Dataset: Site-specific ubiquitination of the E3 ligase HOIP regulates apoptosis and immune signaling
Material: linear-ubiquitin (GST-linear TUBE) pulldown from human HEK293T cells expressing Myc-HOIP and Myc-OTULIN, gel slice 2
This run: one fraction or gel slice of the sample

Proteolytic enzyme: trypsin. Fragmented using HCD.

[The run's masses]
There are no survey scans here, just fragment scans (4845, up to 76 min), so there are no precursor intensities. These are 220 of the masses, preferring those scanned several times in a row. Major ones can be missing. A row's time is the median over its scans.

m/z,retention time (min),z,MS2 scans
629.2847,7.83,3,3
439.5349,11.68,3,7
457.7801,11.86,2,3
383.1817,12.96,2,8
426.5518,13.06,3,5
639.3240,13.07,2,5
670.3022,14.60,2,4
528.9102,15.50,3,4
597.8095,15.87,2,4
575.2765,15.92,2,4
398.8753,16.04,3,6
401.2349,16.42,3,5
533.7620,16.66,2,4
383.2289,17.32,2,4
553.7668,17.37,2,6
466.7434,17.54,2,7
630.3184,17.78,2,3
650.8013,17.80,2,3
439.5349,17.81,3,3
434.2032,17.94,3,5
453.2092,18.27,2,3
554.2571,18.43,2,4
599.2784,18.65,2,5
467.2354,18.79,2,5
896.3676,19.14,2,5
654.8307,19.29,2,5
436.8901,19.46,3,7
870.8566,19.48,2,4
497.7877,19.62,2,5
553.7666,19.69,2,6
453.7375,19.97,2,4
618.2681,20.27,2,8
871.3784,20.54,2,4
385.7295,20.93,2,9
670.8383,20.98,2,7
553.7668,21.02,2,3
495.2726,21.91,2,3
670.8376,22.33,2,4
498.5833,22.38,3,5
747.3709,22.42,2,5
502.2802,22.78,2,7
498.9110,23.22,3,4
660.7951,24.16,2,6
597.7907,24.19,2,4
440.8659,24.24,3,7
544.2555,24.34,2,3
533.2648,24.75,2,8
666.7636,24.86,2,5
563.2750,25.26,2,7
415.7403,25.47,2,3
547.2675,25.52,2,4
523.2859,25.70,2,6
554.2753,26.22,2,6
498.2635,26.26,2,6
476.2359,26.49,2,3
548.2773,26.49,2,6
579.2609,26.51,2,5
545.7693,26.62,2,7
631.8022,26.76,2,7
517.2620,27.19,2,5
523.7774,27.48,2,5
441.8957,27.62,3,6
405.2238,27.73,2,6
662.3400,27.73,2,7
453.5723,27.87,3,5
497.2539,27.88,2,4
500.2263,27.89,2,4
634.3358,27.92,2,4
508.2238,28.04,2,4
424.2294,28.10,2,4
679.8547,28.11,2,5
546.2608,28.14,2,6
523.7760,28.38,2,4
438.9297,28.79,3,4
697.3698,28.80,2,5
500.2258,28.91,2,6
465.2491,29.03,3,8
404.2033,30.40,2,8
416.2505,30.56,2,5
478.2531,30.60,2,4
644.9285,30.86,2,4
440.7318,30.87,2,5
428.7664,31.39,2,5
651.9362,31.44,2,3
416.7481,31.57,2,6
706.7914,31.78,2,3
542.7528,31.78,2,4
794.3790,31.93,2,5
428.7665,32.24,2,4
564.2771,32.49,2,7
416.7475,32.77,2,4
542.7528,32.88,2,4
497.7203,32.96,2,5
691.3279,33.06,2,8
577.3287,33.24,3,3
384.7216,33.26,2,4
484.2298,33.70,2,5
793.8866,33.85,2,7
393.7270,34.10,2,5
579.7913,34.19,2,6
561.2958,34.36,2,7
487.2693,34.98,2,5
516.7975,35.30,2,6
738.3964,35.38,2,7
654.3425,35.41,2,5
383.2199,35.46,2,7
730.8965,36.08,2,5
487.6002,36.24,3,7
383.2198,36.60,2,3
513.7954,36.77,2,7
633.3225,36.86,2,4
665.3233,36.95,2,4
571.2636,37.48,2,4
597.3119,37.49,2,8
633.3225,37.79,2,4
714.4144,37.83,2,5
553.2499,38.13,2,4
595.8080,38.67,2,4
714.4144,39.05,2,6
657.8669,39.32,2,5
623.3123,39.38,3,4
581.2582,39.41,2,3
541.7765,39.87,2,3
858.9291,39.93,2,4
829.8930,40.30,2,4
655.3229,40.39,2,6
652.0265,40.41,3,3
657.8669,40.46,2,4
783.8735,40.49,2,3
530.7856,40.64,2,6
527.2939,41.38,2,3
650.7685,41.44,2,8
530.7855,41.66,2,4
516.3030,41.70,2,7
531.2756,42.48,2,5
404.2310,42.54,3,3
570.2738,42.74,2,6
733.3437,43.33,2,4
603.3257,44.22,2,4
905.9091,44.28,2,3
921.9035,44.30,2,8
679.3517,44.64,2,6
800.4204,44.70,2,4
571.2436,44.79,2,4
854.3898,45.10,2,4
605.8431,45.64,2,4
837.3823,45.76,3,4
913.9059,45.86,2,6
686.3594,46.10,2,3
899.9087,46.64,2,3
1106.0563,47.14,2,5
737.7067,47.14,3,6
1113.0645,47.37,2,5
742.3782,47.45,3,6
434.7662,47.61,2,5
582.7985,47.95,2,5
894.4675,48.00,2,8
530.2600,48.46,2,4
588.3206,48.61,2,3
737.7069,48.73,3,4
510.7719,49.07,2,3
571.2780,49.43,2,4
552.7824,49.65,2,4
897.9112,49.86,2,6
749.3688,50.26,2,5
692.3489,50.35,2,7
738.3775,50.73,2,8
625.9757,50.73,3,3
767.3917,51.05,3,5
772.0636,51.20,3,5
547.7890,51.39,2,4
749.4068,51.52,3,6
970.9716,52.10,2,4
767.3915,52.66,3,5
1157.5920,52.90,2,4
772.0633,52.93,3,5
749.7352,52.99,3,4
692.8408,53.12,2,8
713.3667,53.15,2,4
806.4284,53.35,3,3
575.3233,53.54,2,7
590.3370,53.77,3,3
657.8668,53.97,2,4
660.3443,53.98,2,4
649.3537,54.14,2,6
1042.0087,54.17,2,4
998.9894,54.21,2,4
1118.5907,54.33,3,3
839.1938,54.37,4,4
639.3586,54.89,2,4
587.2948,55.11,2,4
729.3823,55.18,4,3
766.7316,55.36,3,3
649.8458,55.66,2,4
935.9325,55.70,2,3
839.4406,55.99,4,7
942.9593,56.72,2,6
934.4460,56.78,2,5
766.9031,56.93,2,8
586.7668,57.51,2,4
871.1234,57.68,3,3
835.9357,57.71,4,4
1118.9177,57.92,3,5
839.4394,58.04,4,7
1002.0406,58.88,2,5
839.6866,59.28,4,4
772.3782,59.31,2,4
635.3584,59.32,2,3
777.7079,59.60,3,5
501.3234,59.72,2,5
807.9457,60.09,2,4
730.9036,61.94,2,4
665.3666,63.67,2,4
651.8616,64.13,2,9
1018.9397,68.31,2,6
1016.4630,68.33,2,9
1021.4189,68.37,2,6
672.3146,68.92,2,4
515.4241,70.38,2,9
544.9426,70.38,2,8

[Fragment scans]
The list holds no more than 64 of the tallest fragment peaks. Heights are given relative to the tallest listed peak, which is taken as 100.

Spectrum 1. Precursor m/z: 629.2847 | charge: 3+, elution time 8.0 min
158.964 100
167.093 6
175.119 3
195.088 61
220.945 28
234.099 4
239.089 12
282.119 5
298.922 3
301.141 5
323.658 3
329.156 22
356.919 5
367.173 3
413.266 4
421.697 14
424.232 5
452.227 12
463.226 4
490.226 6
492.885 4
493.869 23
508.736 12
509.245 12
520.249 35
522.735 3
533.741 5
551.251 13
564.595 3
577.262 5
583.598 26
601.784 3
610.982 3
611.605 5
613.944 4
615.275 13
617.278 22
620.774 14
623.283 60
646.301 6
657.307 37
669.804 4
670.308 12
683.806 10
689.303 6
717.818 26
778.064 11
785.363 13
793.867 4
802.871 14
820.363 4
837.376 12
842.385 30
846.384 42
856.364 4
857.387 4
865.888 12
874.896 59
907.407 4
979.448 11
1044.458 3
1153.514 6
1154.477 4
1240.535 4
Hits: {"HGSGLGHSSSHGQHGSGSGR": "99%"}
Fragment annotation:
167.093,a2+
175.119,y1+
195.088,b2+
282.119,b3+
323.658,b7++
329.156,y7++
367.173,b8++
421.697,y9++
424.232,a5+
452.227,b5+
463.226,y5+
490.226,y10++
509.245,b6+
520.249,y6+
522.735,b11++
533.741,y11++
551.251,b12++
564.595,y18+++
577.262,y12++
583.598,y19+++
615.275,b13++
620.774,y13++
623.283,prec-H2O+++
646.301,b7+
657.307,y7+
683.806,b14++
689.303,y14++
717.818,y15++
785.363,y8+
793.867,y17-H2O++
802.871,y17++
820.363,b9+
837.376,y18-H2O++
842.385,y9+
846.384,y18++
856.364,b19++
865.888,y19-H2O++
874.896,y19++
907.407,b10+
979.448,y10+
1044.458,b11+
1153.514,y12+
1240.535,y13+

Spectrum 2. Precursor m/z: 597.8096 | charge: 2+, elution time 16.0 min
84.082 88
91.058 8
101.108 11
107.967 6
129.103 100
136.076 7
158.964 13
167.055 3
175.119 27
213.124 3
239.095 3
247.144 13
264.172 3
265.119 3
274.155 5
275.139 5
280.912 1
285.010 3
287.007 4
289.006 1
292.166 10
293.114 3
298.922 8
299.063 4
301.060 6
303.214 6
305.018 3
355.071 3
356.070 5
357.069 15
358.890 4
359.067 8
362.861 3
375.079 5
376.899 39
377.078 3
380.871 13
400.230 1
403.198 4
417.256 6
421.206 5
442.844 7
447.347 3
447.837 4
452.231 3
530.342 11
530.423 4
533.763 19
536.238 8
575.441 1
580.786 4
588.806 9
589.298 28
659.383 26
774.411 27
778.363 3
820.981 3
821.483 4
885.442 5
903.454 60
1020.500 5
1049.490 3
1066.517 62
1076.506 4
Hits: {"KYEDEINKR": "99%"}
Fragment annotation:
84.082,immonium K-NH3
101.108,a1+
136.076,immonium Y
175.119,y1+
264.172,a2+
265.119,internal YE-CO
274.155,b2-H2O+
275.139,b2-NH3+
292.166,b2+
293.114,internal YE
303.214,y2+
400.230,y3-NH3+
403.198,b3-H2O+
417.256,y3+
421.206,b3+
452.231,y7++
530.342,y4+
533.763,y8++
536.238,b4+
588.806,prec-H2O++
589.298,prec-NH3++
659.383,y5+
774.411,y6+
778.363,b6+
885.442,y7-H2O+
903.454,y7+
1020.500,b8+
1049.490,y8-NH3+
1066.517,y8+

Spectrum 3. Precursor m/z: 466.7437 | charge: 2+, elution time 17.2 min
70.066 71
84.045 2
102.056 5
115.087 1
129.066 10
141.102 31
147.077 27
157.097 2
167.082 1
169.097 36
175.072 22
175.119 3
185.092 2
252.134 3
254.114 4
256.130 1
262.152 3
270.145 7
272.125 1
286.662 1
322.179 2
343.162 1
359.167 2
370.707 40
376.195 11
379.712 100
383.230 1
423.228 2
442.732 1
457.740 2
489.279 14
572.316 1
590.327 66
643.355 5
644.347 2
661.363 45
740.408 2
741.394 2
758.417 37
Hits: {"SSPATADKR": "99%"}
Fragment annotation:
70.066,immonium P
141.102,internal PA-CO
147.077,a2+
157.097,internal SP-CO
167.082,internal SP-H2O
169.097,internal PA
175.072,b2+
175.119,y1+
185.092,internal SP
252.134,internal PAT-H2O
254.114,b3-H2O+
256.130,internal SPA
270.145,internal PAT
272.125,b3+
286.662,y5-H2O++
322.179,y6-H2O++
343.162,b4+
370.707,y7-H2O++
379.712,y7++
423.228,y8++
457.740,prec-H2O++
489.279,y4+
572.316,y5-H2O+
590.327,y5+
643.355,y6-H2O+
661.363,y6+
740.408,y7-H2O+
741.394,y7-NH3+
758.417,y7+

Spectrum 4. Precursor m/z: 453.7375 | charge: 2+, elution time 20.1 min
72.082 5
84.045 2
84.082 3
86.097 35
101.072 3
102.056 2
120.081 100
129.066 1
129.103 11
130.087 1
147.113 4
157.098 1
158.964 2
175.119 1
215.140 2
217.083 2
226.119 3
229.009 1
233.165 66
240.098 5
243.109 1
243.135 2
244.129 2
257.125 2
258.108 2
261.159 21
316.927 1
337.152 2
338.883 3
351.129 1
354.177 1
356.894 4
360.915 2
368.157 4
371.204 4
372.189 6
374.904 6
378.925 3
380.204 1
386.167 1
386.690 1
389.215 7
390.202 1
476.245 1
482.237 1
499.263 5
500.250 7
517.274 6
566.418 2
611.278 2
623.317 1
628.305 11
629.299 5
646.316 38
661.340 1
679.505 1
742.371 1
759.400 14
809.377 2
Hits: {"FLEQQNK": "99%"}
Fragment annotation:
84.045,immonium E-H2O
84.082,immonium K-NH3
86.097,immonium L/I
101.072,immonium Q
102.056,immonium E
120.081,immonium F
129.103,y1-H2O+
130.087,y1-NH3+
147.113,y1+
215.140,internal LE-CO
233.165,a2+
240.098,internal EQ-H2O
243.109,internal QN
243.135,internal LE
244.129,y2-NH3+
257.125,internal QQ
258.108,internal EQ
261.159,b2+
368.157,internal EQQ-H2O
371.204,y3-H2O+
372.189,b3-H2O+
380.204,y6++
386.167,internal EQQ
389.215,y3+
390.202,b3+
499.263,y4-H2O+
500.250,b4-H2O+
517.274,y4+
628.305,b5-H2O+
629.299,b5-NH3+
646.316,b5+
742.371,y6-NH3+
759.400,y6+

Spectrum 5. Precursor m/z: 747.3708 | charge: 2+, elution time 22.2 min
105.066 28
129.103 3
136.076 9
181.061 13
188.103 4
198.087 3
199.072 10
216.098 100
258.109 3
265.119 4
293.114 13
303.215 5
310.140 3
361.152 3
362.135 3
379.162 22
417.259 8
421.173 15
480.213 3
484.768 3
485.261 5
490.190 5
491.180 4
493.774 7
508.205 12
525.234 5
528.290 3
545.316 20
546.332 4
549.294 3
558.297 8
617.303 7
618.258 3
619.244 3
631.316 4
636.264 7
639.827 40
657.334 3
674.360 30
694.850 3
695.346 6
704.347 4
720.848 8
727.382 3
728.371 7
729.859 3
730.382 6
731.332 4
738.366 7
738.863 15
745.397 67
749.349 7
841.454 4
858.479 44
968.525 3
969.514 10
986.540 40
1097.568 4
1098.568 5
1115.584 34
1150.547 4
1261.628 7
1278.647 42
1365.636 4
Hits: {"SQYEQLAEQNRK": "99%"}
Fragment annotation:
129.103,y1-H2O+
136.076,immonium Y
188.103,a2+
198.087,b2-H2O+
199.072,b2-NH3+
216.098,b2+
258.109,internal EQ
265.119,internal YE-CO
293.114,internal YE
303.215,y2+
361.152,b3-H2O+
362.135,b3-NH3+
379.162,b3+
417.259,y3+
421.173,internal QYE
480.213,a4+
484.768,y8-H2O++
485.261,y8-NH3++
490.190,b4-H2O+
491.180,b4-NH3+
493.774,y8++
508.205,b4+
528.290,y4-NH3+
545.316,y4+
549.294,y9-H2O++
558.297,y9++
618.258,b5-H2O+
631.316,y10-NH3++
636.264,b5+
639.827,y10++
657.334,y5-NH3+
674.360,y5+
694.850,y11-H2O++
695.346,y11-NH3++
727.382,y6-H2O+
728.371,y6-NH3+
731.332,b6-H2O+
738.366,prec-H2O++
738.863,prec-NH3++
745.397,y6+
749.349,b6+
841.454,y7-NH3+
858.479,y7+
968.525,y8-H2O+
969.514,y8-NH3+
986.540,y8+
1097.568,y9-H2O+
1115.584,y9+
1261.628,y10-NH3+
1278.647,y10+

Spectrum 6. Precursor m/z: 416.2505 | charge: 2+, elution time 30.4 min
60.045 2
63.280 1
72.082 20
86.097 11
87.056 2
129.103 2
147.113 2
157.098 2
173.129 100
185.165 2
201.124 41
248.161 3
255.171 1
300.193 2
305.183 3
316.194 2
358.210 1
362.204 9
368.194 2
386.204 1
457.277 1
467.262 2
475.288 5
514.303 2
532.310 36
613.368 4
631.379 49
Hits: {"SLVGLGGTK": "99%"}
Fragment annotation:
60.045,a1+
72.082,immonium V
86.097,immonium L/I
129.103,y1-H2O+
147.113,y1+
157.098,internal VG
173.129,a2+
201.124,b2+
248.161,y2+
300.193,b3+
305.183,y3+
316.194,y7++
362.204,y4+
457.277,y5-H2O+
475.288,y5+
514.303,y6-H2O+
532.310,y6+
613.368,y7-H2O+
631.379,y7+

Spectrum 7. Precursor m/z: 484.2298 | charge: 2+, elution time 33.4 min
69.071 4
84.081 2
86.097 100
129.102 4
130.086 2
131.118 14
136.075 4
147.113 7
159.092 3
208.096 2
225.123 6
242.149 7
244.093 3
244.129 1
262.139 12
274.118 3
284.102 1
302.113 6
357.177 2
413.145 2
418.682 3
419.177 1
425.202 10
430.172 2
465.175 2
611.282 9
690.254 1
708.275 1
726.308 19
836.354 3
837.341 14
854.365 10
Hits: {"IQDWYDK": "99%"}
Fragment annotation:
84.081,immonium K-NH3
86.097,immonium L/I
129.102,y1-H2O+
130.086,y1-NH3+
136.075,immonium Y
147.113,y1+
159.092,immonium W
225.123,b2-NH3+
242.149,b2+
244.093,internal QD
244.129,y2-H2O+
262.139,y2+
274.118,internal DW-CO
302.113,internal DW
357.177,b3+
418.682,y6-H2O++
419.177,y6-NH3++
425.202,y3+
430.172,internal QDW
465.175,internal DWY
611.282,y4+
726.308,y5+
836.354,y6-H2O+
837.341,y6-NH3+
854.365,y6+

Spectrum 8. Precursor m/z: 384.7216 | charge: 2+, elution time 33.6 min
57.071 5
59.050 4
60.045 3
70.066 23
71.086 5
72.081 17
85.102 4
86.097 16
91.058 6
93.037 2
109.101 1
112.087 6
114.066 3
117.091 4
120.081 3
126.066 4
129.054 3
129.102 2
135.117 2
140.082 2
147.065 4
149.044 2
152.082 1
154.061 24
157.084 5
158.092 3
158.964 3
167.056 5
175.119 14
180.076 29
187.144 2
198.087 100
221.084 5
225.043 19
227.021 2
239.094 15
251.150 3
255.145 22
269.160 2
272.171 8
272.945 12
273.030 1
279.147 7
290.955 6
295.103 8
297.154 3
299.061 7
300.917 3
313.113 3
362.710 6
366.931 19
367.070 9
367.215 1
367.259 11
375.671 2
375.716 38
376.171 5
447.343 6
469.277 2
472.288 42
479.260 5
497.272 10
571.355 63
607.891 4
Hits: {"APQSIPR": "35%", "PQATVPR": "15%"}
More than one sequence is compatible with the scan.
Fragment annotation for the first candidate:
60.045,immonium S
70.066,immonium P
86.097,immonium L/I
112.087,immonium R-NH3
158.092,y1-NH3+
175.119,y1+
255.145,y2-NH3+
269.160,a3+
272.171,y2+
279.147,b3-H2O+
297.154,b3+
375.716,prec-H2O++
469.277,a5+
472.288,y4+
479.260,b5-H2O+
497.272,b5+

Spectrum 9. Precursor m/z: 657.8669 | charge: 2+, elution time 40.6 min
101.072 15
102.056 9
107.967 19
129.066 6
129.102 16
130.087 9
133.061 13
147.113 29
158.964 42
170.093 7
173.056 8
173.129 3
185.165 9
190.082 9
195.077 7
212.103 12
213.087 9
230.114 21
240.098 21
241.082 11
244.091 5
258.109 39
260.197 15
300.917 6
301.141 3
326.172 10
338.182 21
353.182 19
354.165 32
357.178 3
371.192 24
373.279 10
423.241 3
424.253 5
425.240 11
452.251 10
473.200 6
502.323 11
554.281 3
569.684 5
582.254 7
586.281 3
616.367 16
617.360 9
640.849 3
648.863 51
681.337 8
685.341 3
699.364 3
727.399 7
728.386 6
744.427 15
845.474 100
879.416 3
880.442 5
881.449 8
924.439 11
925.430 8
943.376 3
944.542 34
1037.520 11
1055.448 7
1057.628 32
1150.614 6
Hits: {"QELVTQNELLK": "99%"}
Fragment annotation:
101.072,a1+
102.056,immonium E
129.102,y1-H2O+
130.087,y1-NH3+
147.113,y1+
230.114,a2+
240.098,b2-H2O+
241.082,b2-NH3+
244.091,internal NE
258.109,b2+
260.197,y2+
353.182,b3-H2O+
354.165,b3-NH3+
357.178,internal NEL
371.192,b3+
373.279,y3+
423.241,y7++
452.251,b4-H2O+
473.200,internal TQNE
502.323,y4+
554.281,b5-NH3+
616.367,y5+
648.863,prec-H2O++
699.364,b6+
727.399,y6-NH3+
744.427,y6+
845.474,y7+
924.439,b8-H2O+
925.430,b8-NH3+
944.542,y8+
1037.520,b9-H2O+
1057.628,y9+
1150.614,b10-H2O+

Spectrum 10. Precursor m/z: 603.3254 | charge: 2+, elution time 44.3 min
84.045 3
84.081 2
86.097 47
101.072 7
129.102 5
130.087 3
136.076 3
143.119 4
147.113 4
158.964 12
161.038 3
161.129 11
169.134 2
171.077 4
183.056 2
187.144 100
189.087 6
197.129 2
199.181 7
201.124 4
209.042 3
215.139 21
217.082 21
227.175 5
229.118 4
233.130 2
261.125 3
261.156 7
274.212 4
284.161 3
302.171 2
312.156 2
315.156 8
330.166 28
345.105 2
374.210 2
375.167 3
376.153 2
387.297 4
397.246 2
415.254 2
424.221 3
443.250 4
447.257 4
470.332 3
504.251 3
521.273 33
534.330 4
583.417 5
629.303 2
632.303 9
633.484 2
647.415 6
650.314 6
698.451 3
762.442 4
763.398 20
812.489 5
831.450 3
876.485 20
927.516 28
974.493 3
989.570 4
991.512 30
Hits: {"TDLLLEPYNK": "99%"}
Fragment annotation:
84.045,immonium E-H2O
84.081,immonium K-NH3
86.097,immonium L/I
129.102,y1-H2O+
130.087,y1-NH3+
136.076,immonium Y
147.113,y1+
189.087,a2+
217.082,b2+
261.156,y2+
302.171,a3+
312.156,b3-H2O+
330.166,b3+
375.167,internal PYN
415.254,a4+
424.221,y3+
443.250,b4+
504.251,y4-NH3+
521.273,y4+
632.303,y5-H2O+
650.314,y5+
763.398,y6+
876.485,y7+
989.570,y8+

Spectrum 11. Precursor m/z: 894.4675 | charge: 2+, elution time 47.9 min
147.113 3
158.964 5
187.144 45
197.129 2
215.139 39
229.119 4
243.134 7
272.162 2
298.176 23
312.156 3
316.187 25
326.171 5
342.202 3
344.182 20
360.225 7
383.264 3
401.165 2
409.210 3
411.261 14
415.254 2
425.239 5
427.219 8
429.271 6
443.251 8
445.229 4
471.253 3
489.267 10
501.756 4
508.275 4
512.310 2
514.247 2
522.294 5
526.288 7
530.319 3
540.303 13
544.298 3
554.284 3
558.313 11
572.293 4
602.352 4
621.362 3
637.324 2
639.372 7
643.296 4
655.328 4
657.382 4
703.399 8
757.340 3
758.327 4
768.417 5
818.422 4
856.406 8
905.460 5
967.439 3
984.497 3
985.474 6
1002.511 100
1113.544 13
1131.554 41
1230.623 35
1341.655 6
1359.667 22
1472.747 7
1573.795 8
Hits: {"TITLEVEPSDTIENVK": "99%"}
Fragment annotation:
147.113,y1+
187.144,a2+
197.129,b2-H2O+
215.139,b2+
229.119,internal EV
243.134,internal LE
298.176,b3-H2O+
316.187,b3+
326.171,internal VEP
342.202,internal LEV
344.182,internal TLE
360.225,y3+
401.165,internal PSDT
411.261,b4-H2O+
429.271,b4+
443.251,internal TLEV
471.253,y4-H2O+
489.267,y4+
501.756,y9++
530.319,a5+
540.303,b5-H2O+
558.313,b5+
602.352,y5+
639.372,b6-H2O+
643.296,internal PSDTIE
657.382,b6+
703.399,y6+
768.417,b7-H2O+
818.422,y7+
905.460,y8+
984.497,y9-H2O+
1002.511,y9+
1113.544,y10-H2O+
1131.554,y10+
1230.623,y11+
1341.655,y12-H2O+
1359.667,y12+
1472.747,y13+
1573.795,y14+

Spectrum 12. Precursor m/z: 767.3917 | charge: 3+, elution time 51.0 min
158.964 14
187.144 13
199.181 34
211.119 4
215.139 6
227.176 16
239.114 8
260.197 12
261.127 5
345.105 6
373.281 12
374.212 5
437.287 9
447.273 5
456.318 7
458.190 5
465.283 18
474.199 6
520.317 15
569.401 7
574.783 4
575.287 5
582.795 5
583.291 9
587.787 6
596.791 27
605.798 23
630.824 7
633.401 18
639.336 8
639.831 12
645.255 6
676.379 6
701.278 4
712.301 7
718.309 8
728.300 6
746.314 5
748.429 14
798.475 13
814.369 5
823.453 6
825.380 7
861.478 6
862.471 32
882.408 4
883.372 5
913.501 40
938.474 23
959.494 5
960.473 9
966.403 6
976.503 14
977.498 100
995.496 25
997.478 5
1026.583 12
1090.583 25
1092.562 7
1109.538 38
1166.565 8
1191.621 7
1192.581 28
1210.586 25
Hits: {"IITHPNFN[Deamidated]GNTLDNDIM[Oxidation]LIK": "99%"}
Fragment annotation:
187.144,y3++
199.181,a2+
211.119,internal TH-CO
215.139,internal IT
227.176,b2+
239.114,internal TH
260.197,y2+
261.127,internal IM[Oxidation]
345.105,internal DND
373.281,y3+
374.212,internal IM[Oxidation]L
437.287,a4+
447.273,b4-H2O+
456.318,y4-CH4SO+
458.190,internal LDND
465.283,b4+
474.199,internal PNFN[Deamidated]
520.317,y4+
569.401,y5-CH4SO+
596.791,b11-H2O++
605.798,b11++
633.401,y5+
676.379,b6+
748.429,y6+
798.475,y7-CH4SO+
823.453,b7+
825.380,b15-H2O++
862.471,y7+
913.501,y8-CH4SO+
938.474,b8+
959.494,y8-H2O+
960.473,y8-NH3+
977.498,y8+
995.496,b9+
1026.583,y9-CH4SO+
1090.583,y9+
1109.538,b10+
1191.621,y10+
1192.581,b11-H2O+
1210.586,b11+

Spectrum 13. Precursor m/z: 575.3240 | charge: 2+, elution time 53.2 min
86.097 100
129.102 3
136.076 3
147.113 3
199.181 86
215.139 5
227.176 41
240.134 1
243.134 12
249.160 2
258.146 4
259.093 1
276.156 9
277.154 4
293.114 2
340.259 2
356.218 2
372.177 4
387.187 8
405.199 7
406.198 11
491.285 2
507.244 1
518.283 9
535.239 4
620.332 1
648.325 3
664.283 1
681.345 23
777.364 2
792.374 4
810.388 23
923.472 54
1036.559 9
Hits: {"LLLEYLEEK": "99%"}
Fragment annotation:
86.097,immonium L/I
129.102,y1-H2O+
136.076,immonium Y
147.113,y1+
199.181,a2+
215.139,internal LE-CO
227.176,b2+
243.134,internal LE
249.160,internal YL-CO
258.146,y2-H2O+
259.093,internal EE
276.156,y2+
277.154,internal YL
293.114,internal EY
340.259,b3+
356.218,internal LLE
372.177,internal LEE
387.187,y3-H2O+
405.199,y3+
406.198,internal LEY
518.283,y4+
535.239,internal EYLE
681.345,y5+
792.374,y6-H2O+
810.388,y6+
923.472,y7+
1036.559,y8+

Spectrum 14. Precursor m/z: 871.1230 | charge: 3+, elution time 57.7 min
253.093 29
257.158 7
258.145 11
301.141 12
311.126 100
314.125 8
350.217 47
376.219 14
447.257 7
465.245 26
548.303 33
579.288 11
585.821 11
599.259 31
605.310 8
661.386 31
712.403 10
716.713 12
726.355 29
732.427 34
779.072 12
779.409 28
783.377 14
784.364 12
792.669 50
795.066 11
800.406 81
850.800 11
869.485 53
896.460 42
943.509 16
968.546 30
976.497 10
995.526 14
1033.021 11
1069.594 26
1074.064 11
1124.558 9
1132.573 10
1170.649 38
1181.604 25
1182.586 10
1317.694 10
Hits: {"VIHDNFGIVEGLM[Oxidation]TTVHAITATQK": "99%"}
Fragment annotation:
253.093,internal HD
257.158,y2-H2O+
258.145,y2-NH3+
350.217,b3+
376.219,y3+
447.257,y4+
465.245,b4+
548.303,y5+
579.288,b5+
585.821,y11++
661.386,y6+
726.355,b6+
732.427,y7+
783.377,b7+
800.406,y15-NH3++
869.485,y8+
896.460,b8+
943.509,y18++
968.546,y9+
995.526,b9+
1069.594,y10+
1074.064,y20++
1124.558,b10+
1170.649,y11+
1181.604,b11+
1317.694,y12+

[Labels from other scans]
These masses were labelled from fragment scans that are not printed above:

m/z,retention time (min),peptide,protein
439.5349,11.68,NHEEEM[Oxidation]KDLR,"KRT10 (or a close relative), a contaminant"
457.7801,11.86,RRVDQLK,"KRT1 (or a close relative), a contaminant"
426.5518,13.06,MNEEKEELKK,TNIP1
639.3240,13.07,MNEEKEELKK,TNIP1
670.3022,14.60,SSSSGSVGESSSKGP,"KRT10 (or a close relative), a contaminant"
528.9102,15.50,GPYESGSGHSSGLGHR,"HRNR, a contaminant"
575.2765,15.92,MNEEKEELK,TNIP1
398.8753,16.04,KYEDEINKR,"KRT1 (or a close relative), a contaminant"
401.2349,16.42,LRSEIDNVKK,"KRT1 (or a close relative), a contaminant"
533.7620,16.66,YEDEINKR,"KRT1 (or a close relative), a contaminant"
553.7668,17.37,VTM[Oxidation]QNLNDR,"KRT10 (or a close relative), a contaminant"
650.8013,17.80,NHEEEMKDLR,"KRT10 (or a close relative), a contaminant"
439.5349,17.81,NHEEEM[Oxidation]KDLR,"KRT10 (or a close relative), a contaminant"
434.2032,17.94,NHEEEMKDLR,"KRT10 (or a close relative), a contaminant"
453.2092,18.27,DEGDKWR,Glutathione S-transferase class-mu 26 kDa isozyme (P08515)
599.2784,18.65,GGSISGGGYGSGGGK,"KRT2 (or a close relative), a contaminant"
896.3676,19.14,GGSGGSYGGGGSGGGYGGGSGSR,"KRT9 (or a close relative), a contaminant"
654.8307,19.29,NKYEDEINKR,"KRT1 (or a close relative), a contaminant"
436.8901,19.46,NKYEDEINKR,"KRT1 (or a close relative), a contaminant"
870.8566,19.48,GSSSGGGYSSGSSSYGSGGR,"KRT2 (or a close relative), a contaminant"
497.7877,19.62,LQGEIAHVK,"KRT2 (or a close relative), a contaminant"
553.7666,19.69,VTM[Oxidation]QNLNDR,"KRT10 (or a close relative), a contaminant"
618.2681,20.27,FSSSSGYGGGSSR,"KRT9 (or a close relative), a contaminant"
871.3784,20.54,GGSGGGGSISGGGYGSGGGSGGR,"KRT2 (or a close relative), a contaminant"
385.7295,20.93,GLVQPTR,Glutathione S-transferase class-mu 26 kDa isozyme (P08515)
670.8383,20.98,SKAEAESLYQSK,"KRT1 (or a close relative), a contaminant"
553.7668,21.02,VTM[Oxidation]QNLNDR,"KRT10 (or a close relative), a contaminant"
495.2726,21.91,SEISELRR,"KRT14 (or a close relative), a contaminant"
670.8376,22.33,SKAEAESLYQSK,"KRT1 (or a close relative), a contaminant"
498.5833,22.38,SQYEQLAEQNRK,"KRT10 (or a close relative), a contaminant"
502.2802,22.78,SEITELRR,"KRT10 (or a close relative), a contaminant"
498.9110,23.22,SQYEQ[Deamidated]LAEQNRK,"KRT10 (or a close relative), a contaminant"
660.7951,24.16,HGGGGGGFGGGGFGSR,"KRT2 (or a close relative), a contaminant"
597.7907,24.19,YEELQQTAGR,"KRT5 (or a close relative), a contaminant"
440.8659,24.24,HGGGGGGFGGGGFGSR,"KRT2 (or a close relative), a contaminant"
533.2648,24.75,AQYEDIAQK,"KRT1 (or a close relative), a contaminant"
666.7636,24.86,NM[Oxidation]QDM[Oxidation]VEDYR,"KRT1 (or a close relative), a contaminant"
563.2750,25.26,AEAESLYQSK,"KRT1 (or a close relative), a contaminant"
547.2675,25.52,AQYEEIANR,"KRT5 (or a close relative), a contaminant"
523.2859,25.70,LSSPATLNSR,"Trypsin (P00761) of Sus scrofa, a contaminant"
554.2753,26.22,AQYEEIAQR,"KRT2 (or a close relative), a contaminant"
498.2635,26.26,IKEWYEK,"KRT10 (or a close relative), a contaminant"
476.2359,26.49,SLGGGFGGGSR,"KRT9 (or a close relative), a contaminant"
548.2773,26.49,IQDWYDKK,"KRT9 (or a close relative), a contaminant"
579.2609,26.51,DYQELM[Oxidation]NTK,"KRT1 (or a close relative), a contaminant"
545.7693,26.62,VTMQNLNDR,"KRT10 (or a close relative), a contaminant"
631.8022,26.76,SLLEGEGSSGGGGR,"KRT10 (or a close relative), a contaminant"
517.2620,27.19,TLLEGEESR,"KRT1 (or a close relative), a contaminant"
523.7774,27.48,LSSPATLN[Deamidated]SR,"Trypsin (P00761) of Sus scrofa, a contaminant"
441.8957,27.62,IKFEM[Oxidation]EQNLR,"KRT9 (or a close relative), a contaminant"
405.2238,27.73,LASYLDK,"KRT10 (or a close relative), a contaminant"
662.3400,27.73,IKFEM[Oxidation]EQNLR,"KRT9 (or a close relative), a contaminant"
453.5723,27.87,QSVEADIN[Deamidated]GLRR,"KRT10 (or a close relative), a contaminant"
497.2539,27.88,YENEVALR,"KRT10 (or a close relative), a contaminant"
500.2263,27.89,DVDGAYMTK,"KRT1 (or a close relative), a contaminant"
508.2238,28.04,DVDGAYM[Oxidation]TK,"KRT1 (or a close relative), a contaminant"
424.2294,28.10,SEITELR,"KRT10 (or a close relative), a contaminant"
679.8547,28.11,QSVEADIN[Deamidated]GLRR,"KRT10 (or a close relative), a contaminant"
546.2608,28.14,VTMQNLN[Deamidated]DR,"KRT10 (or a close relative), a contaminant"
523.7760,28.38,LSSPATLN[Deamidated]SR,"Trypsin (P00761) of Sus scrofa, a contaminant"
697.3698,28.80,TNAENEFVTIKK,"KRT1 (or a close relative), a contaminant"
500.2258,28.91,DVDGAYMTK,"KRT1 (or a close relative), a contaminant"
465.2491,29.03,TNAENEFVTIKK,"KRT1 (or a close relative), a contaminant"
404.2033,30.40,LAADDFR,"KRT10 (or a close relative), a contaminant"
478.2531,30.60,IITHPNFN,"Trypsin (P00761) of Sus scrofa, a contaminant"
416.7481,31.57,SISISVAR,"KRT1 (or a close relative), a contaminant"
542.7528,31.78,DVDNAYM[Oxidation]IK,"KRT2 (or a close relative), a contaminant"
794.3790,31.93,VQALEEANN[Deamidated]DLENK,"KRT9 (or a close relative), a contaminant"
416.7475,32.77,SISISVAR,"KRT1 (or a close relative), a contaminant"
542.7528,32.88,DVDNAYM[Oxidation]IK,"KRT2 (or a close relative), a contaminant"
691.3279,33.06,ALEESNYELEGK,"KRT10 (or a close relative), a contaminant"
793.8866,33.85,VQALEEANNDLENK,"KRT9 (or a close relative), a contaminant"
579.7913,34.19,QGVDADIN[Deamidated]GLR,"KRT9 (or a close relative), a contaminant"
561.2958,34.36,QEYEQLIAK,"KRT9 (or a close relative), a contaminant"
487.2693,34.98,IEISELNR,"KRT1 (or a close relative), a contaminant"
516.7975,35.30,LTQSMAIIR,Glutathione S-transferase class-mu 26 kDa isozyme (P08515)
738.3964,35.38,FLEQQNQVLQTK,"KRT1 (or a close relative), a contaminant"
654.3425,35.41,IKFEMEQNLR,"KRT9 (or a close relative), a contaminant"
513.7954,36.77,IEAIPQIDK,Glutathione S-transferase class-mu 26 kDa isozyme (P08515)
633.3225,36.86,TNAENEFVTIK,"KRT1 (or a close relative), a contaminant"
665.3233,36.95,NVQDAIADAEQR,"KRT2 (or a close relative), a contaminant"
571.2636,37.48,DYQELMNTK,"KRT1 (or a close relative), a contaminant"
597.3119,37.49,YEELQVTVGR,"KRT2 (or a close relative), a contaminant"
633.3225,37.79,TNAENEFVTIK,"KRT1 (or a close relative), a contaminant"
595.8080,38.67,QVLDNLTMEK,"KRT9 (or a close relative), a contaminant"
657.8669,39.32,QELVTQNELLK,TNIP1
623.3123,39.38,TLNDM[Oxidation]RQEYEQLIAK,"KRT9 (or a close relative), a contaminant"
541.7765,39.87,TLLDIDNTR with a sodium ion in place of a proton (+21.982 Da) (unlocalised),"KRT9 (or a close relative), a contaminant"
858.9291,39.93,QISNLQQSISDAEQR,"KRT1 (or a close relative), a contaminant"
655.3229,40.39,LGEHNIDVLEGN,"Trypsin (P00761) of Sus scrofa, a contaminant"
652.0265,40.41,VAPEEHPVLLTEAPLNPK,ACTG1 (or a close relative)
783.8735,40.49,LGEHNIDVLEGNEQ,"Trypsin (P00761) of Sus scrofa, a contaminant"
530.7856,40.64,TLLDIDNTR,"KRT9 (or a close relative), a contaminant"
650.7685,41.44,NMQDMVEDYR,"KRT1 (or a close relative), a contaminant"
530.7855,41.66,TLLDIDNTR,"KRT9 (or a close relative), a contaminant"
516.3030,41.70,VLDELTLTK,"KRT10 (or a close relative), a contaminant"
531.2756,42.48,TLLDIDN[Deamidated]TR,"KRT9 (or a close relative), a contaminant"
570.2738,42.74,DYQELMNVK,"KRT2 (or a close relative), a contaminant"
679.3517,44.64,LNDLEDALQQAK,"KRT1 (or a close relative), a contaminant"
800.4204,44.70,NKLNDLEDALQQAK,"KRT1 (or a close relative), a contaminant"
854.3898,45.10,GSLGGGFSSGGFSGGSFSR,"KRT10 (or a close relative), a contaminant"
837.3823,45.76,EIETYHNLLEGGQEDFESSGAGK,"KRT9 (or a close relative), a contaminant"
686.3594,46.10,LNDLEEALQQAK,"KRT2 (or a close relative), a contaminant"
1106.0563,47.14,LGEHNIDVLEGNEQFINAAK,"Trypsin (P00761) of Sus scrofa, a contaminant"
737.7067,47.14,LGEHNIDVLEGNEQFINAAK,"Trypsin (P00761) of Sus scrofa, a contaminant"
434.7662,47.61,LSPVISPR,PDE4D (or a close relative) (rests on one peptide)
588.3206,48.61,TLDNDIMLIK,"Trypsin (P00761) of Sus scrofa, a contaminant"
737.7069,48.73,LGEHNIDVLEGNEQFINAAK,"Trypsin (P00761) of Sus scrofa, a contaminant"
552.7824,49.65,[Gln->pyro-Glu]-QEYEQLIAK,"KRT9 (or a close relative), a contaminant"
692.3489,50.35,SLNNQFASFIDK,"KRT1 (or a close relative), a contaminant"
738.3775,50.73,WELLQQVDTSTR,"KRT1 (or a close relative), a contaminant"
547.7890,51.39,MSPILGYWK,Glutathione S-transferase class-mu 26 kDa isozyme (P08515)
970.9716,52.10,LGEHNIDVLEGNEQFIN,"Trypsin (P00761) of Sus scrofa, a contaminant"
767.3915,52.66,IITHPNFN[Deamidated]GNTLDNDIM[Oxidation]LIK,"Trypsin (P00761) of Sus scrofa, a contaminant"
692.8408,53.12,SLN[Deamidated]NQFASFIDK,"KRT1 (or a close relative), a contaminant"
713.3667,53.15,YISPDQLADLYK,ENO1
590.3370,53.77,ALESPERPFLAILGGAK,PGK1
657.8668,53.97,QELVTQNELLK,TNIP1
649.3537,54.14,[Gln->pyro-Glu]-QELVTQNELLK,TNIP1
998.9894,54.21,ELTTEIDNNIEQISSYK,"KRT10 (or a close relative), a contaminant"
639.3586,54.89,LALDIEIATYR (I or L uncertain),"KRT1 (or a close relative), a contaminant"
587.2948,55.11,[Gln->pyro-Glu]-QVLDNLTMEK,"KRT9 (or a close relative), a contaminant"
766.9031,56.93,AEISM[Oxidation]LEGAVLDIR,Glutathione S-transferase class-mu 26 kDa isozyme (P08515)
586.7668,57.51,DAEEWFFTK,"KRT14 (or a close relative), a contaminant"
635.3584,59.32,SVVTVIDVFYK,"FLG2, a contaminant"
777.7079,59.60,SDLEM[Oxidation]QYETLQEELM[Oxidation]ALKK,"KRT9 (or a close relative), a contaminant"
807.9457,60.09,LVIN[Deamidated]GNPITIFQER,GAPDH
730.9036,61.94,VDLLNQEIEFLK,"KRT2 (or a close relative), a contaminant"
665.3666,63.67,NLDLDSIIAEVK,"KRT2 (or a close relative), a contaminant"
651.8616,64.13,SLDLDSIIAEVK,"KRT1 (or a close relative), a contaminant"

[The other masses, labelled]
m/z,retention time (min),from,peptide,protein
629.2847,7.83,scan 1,HGSGLGHSSSHGQHGSGSGR,"HRNR, a contaminant"
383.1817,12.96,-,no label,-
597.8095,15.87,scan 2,KYEDEINKR,"KRT1 (or a close relative), a contaminant"
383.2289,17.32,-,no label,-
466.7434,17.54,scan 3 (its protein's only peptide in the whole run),SSPATADKR,SHROOM3 (rests on one peptide)
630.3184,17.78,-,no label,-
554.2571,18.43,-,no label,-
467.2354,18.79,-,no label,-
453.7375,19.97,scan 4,FLEQQNK,"KRT5 (or a close relative), a contaminant"
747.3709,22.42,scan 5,SQYEQLAEQNRK,"KRT10 (or a close relative), a contaminant"
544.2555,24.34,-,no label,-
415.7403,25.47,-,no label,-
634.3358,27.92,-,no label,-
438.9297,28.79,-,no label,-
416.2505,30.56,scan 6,SLVGLGGTK,"KRT2 (or a close relative), a contaminant"
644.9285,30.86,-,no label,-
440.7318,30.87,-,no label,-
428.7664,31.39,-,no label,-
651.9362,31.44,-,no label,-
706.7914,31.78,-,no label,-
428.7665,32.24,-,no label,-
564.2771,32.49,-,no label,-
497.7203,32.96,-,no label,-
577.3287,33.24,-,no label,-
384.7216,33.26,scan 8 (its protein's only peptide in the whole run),APQSIPR (only a guess),"ATG9A, if the peptide is right (rests on one peptide)"
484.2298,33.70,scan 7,IQDWYDK,"KRT9 (or a close relative), a contaminant"
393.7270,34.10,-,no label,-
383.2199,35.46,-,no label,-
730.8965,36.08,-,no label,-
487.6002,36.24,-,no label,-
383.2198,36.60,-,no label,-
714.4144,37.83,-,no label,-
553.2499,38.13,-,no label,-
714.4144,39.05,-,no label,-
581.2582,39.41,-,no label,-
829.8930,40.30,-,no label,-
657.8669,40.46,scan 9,QELVTQNELLK,TNIP1
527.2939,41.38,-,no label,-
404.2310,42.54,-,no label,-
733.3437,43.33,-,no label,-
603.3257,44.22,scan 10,TDLLLEPYNK,MYH9
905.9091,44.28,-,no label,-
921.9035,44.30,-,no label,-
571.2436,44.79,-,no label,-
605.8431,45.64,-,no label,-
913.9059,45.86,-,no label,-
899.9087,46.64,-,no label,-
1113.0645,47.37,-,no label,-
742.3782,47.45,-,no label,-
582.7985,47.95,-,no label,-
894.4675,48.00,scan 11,TITLEVEPSDTIENVK,UBC (or a close relative)
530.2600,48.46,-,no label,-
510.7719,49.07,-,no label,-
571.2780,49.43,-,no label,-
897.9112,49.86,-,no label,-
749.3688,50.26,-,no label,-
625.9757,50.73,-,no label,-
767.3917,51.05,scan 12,IITHPNFN[Deamidated]GNTLDNDIM[Oxidation]LIK,"Trypsin (P00761) of Sus scrofa, a contaminant"
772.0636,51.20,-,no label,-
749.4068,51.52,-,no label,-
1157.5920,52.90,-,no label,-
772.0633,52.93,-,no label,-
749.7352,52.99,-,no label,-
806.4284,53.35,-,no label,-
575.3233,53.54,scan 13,LLLEYLEEK,Glutathione S-transferase class-mu 26 kDa isozyme (P08515)
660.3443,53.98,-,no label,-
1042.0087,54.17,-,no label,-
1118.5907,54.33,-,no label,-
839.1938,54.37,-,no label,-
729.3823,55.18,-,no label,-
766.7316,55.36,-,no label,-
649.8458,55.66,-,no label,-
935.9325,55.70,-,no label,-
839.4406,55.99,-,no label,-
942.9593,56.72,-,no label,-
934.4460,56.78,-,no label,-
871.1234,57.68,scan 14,VIHDNFGIVEGLM[Oxidation]TTVHAITATQK,GAPDH
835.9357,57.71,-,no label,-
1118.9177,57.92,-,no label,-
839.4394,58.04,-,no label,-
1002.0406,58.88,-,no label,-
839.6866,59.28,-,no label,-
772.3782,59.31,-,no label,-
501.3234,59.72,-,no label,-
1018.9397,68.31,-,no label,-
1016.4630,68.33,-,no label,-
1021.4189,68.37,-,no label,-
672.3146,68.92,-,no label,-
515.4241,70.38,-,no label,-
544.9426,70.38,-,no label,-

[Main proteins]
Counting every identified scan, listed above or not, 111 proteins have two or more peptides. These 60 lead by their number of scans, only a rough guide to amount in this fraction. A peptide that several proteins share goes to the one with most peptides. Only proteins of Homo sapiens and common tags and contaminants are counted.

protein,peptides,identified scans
"Keratin, type II cytoskeletal 1 (KRT1, P04264), a common contaminant",68,418
"Keratin, type I cytoskeletal 9 (KRT9, P35527), a common contaminant",43,294
"Keratin, type I cytoskeletal 10 (KRT10, P13645), a common contaminant",48,285
"Keratin, type II cytoskeletal 2 epidermal (KRT2, P35908), a common contaminant",54,208
"Trypsin (P00761, Sus scrofa), a common contaminant",23,162
"Polyubiquitin-C (UBC, P0CG48) (or a close relative)",8,105
"Glutathione S-transferase class-mu 26 kDa isozyme (P08515, Schistosoma japonicum)",20,93
"TNFAIP3-interacting protein 1 (TNIP1, Q15025)",6,87
"Keratin, type II cytoskeletal 5 (KRT5, P13647), a common contaminant",30,76
"Clathrin heavy chain 1 (CLTC, Q00610)",41,70
"Desmoplakin (DSP, P15924)",50,57
"E3 ubiquitin-protein ligase RNF31 (RNF31, Q96EP0)",23,41
"Hornerin (HRNR, Q86YZ3), a common contaminant",18,39
"Keratin, type I cytoskeletal 14 (KRT14, P02533), a common contaminant",12,31
"Poly [ADP-ribose] polymerase 1 (PARP1, P09874)",21,29
"Junction plakoglobin (JUP, P14923)",18,26
"Keratin, type I cytoskeletal 16 (KRT16, P08779), a common contaminant",18,25
"DNA topoisomerase 2-alpha (TOP2A, P11388)",19,23
"Protein scribble homolog (SCRIB, Q14160)",20,21
"Myosin-9 (MYH9, P35579)",16,21
"Phosphoglycerate kinase 1 (PGK1, P00558)",8,18
"Eukaryotic translation initiation factor 3 subunit A (EIF3A, Q14152)",16,17
"Keratin, type II cytoskeletal 78 (KRT78, Q8N1N4), a common contaminant",14,17
"Bifunctional glutamate/proline--tRNA ligase (EPRS1, P07814)",14,17
"Albumin (ALB, P02769, Bos taurus), a common contaminant",11,16
"GTPase-activating protein and VPS9 domain-containing protein 1 (GAPVD1, Q14C86)",14,15
"Filaggrin-2 (FLG2, Q5D862), a common contaminant",9,15
"Glyceraldehyde-3-phosphate dehydrogenase (GAPDH, P04406)",6,15
"Desmoglein-1 (DSG1, Q02413), a common contaminant",8,14
"Actin, cytoplasmic 2 (ACTG1, P63261) (or a close relative)",7,14
"Nuclear pore complex protein Nup205 (NUP205, Q92621)",13,13
"DNA (cytosine-5)-methyltransferase 1 (DNMT1, P26358)",12,12
"Annexin A2 (ANXA2, P07355)",9,12
"Cytochrome c (CYCS, P62894, Bos taurus), a common contaminant",6,12
"STE20-like serine/threonine-protein kinase (SLK, Q9H2G2)",10,10
"Endoplasmic reticulum chaperone BiP (HSPA5, P11021)",9,10
"Keratinocyte proline-rich protein (KPRP, Q5T749), a common contaminant",5,10
"Alpha-enolase (ENO1, P06733)",5,10
"DNA topoisomerase 2-beta (TOP2B, Q02880)",8,9
"Keratin, type II cytoskeletal 1b (KRT77, Q7Z794), a common contaminant",8,9
"Pyruvate kinase PKM (PKM, P14618)",6,9
"Heat shock protein HSP 90-beta (HSP90AB1, P08238)",6,8
"Keratin, type I cytoskeletal 17 (KRT17, Q04695), a common contaminant",6,8
"Tubulin alpha-1A chain (TUBA1A, Q71U36) (or a close relative)",5,8
"Keratin, type II cytoskeletal 6B (KRT6B, P04259) (or a close relative), a common contaminant",7,7
"Myosin-10 (MYH10, P35580)",7,7
"Keratin, type II cytoskeletal 80 (KRT80, Q6KB66), a common contaminant",7,7
"Proteasome adapter and scaffold protein ECM29 (ECPAS, Q5VYK3)",6,7
"Heat shock cognate 71 kDa protein (HSPA8, P11142)",6,7
"Serine protease 1 (PRSS1, P07477)",2,7
"Anaphase-promoting complex subunit 1 (ANAPC1, Q9H1A4)",6,6
"Ribosome-binding protein 1 (RRBP1, Q9P2E9)",6,6
"Structural maintenance of chromosomes protein 4 (SMC4, Q9NTJ3)",5,5
"Protein RRP5 homolog (PDCD11, Q14690)",5,5
"Tubulin beta chain (TUBB, P07437)",5,5
"Arginase-1 (ARG1, P05089)",5,5
"Histone H4 (H4C1, P62805)",4,5
"Peroxiredoxin-1 (PRDX1, Q06830)",4,5
"L-lactate dehydrogenase A chain (LDHA, P00338)",4,5
"Alpha-S2-casein (CSN1S2, P02663, Bos taurus), a common contaminant",3,5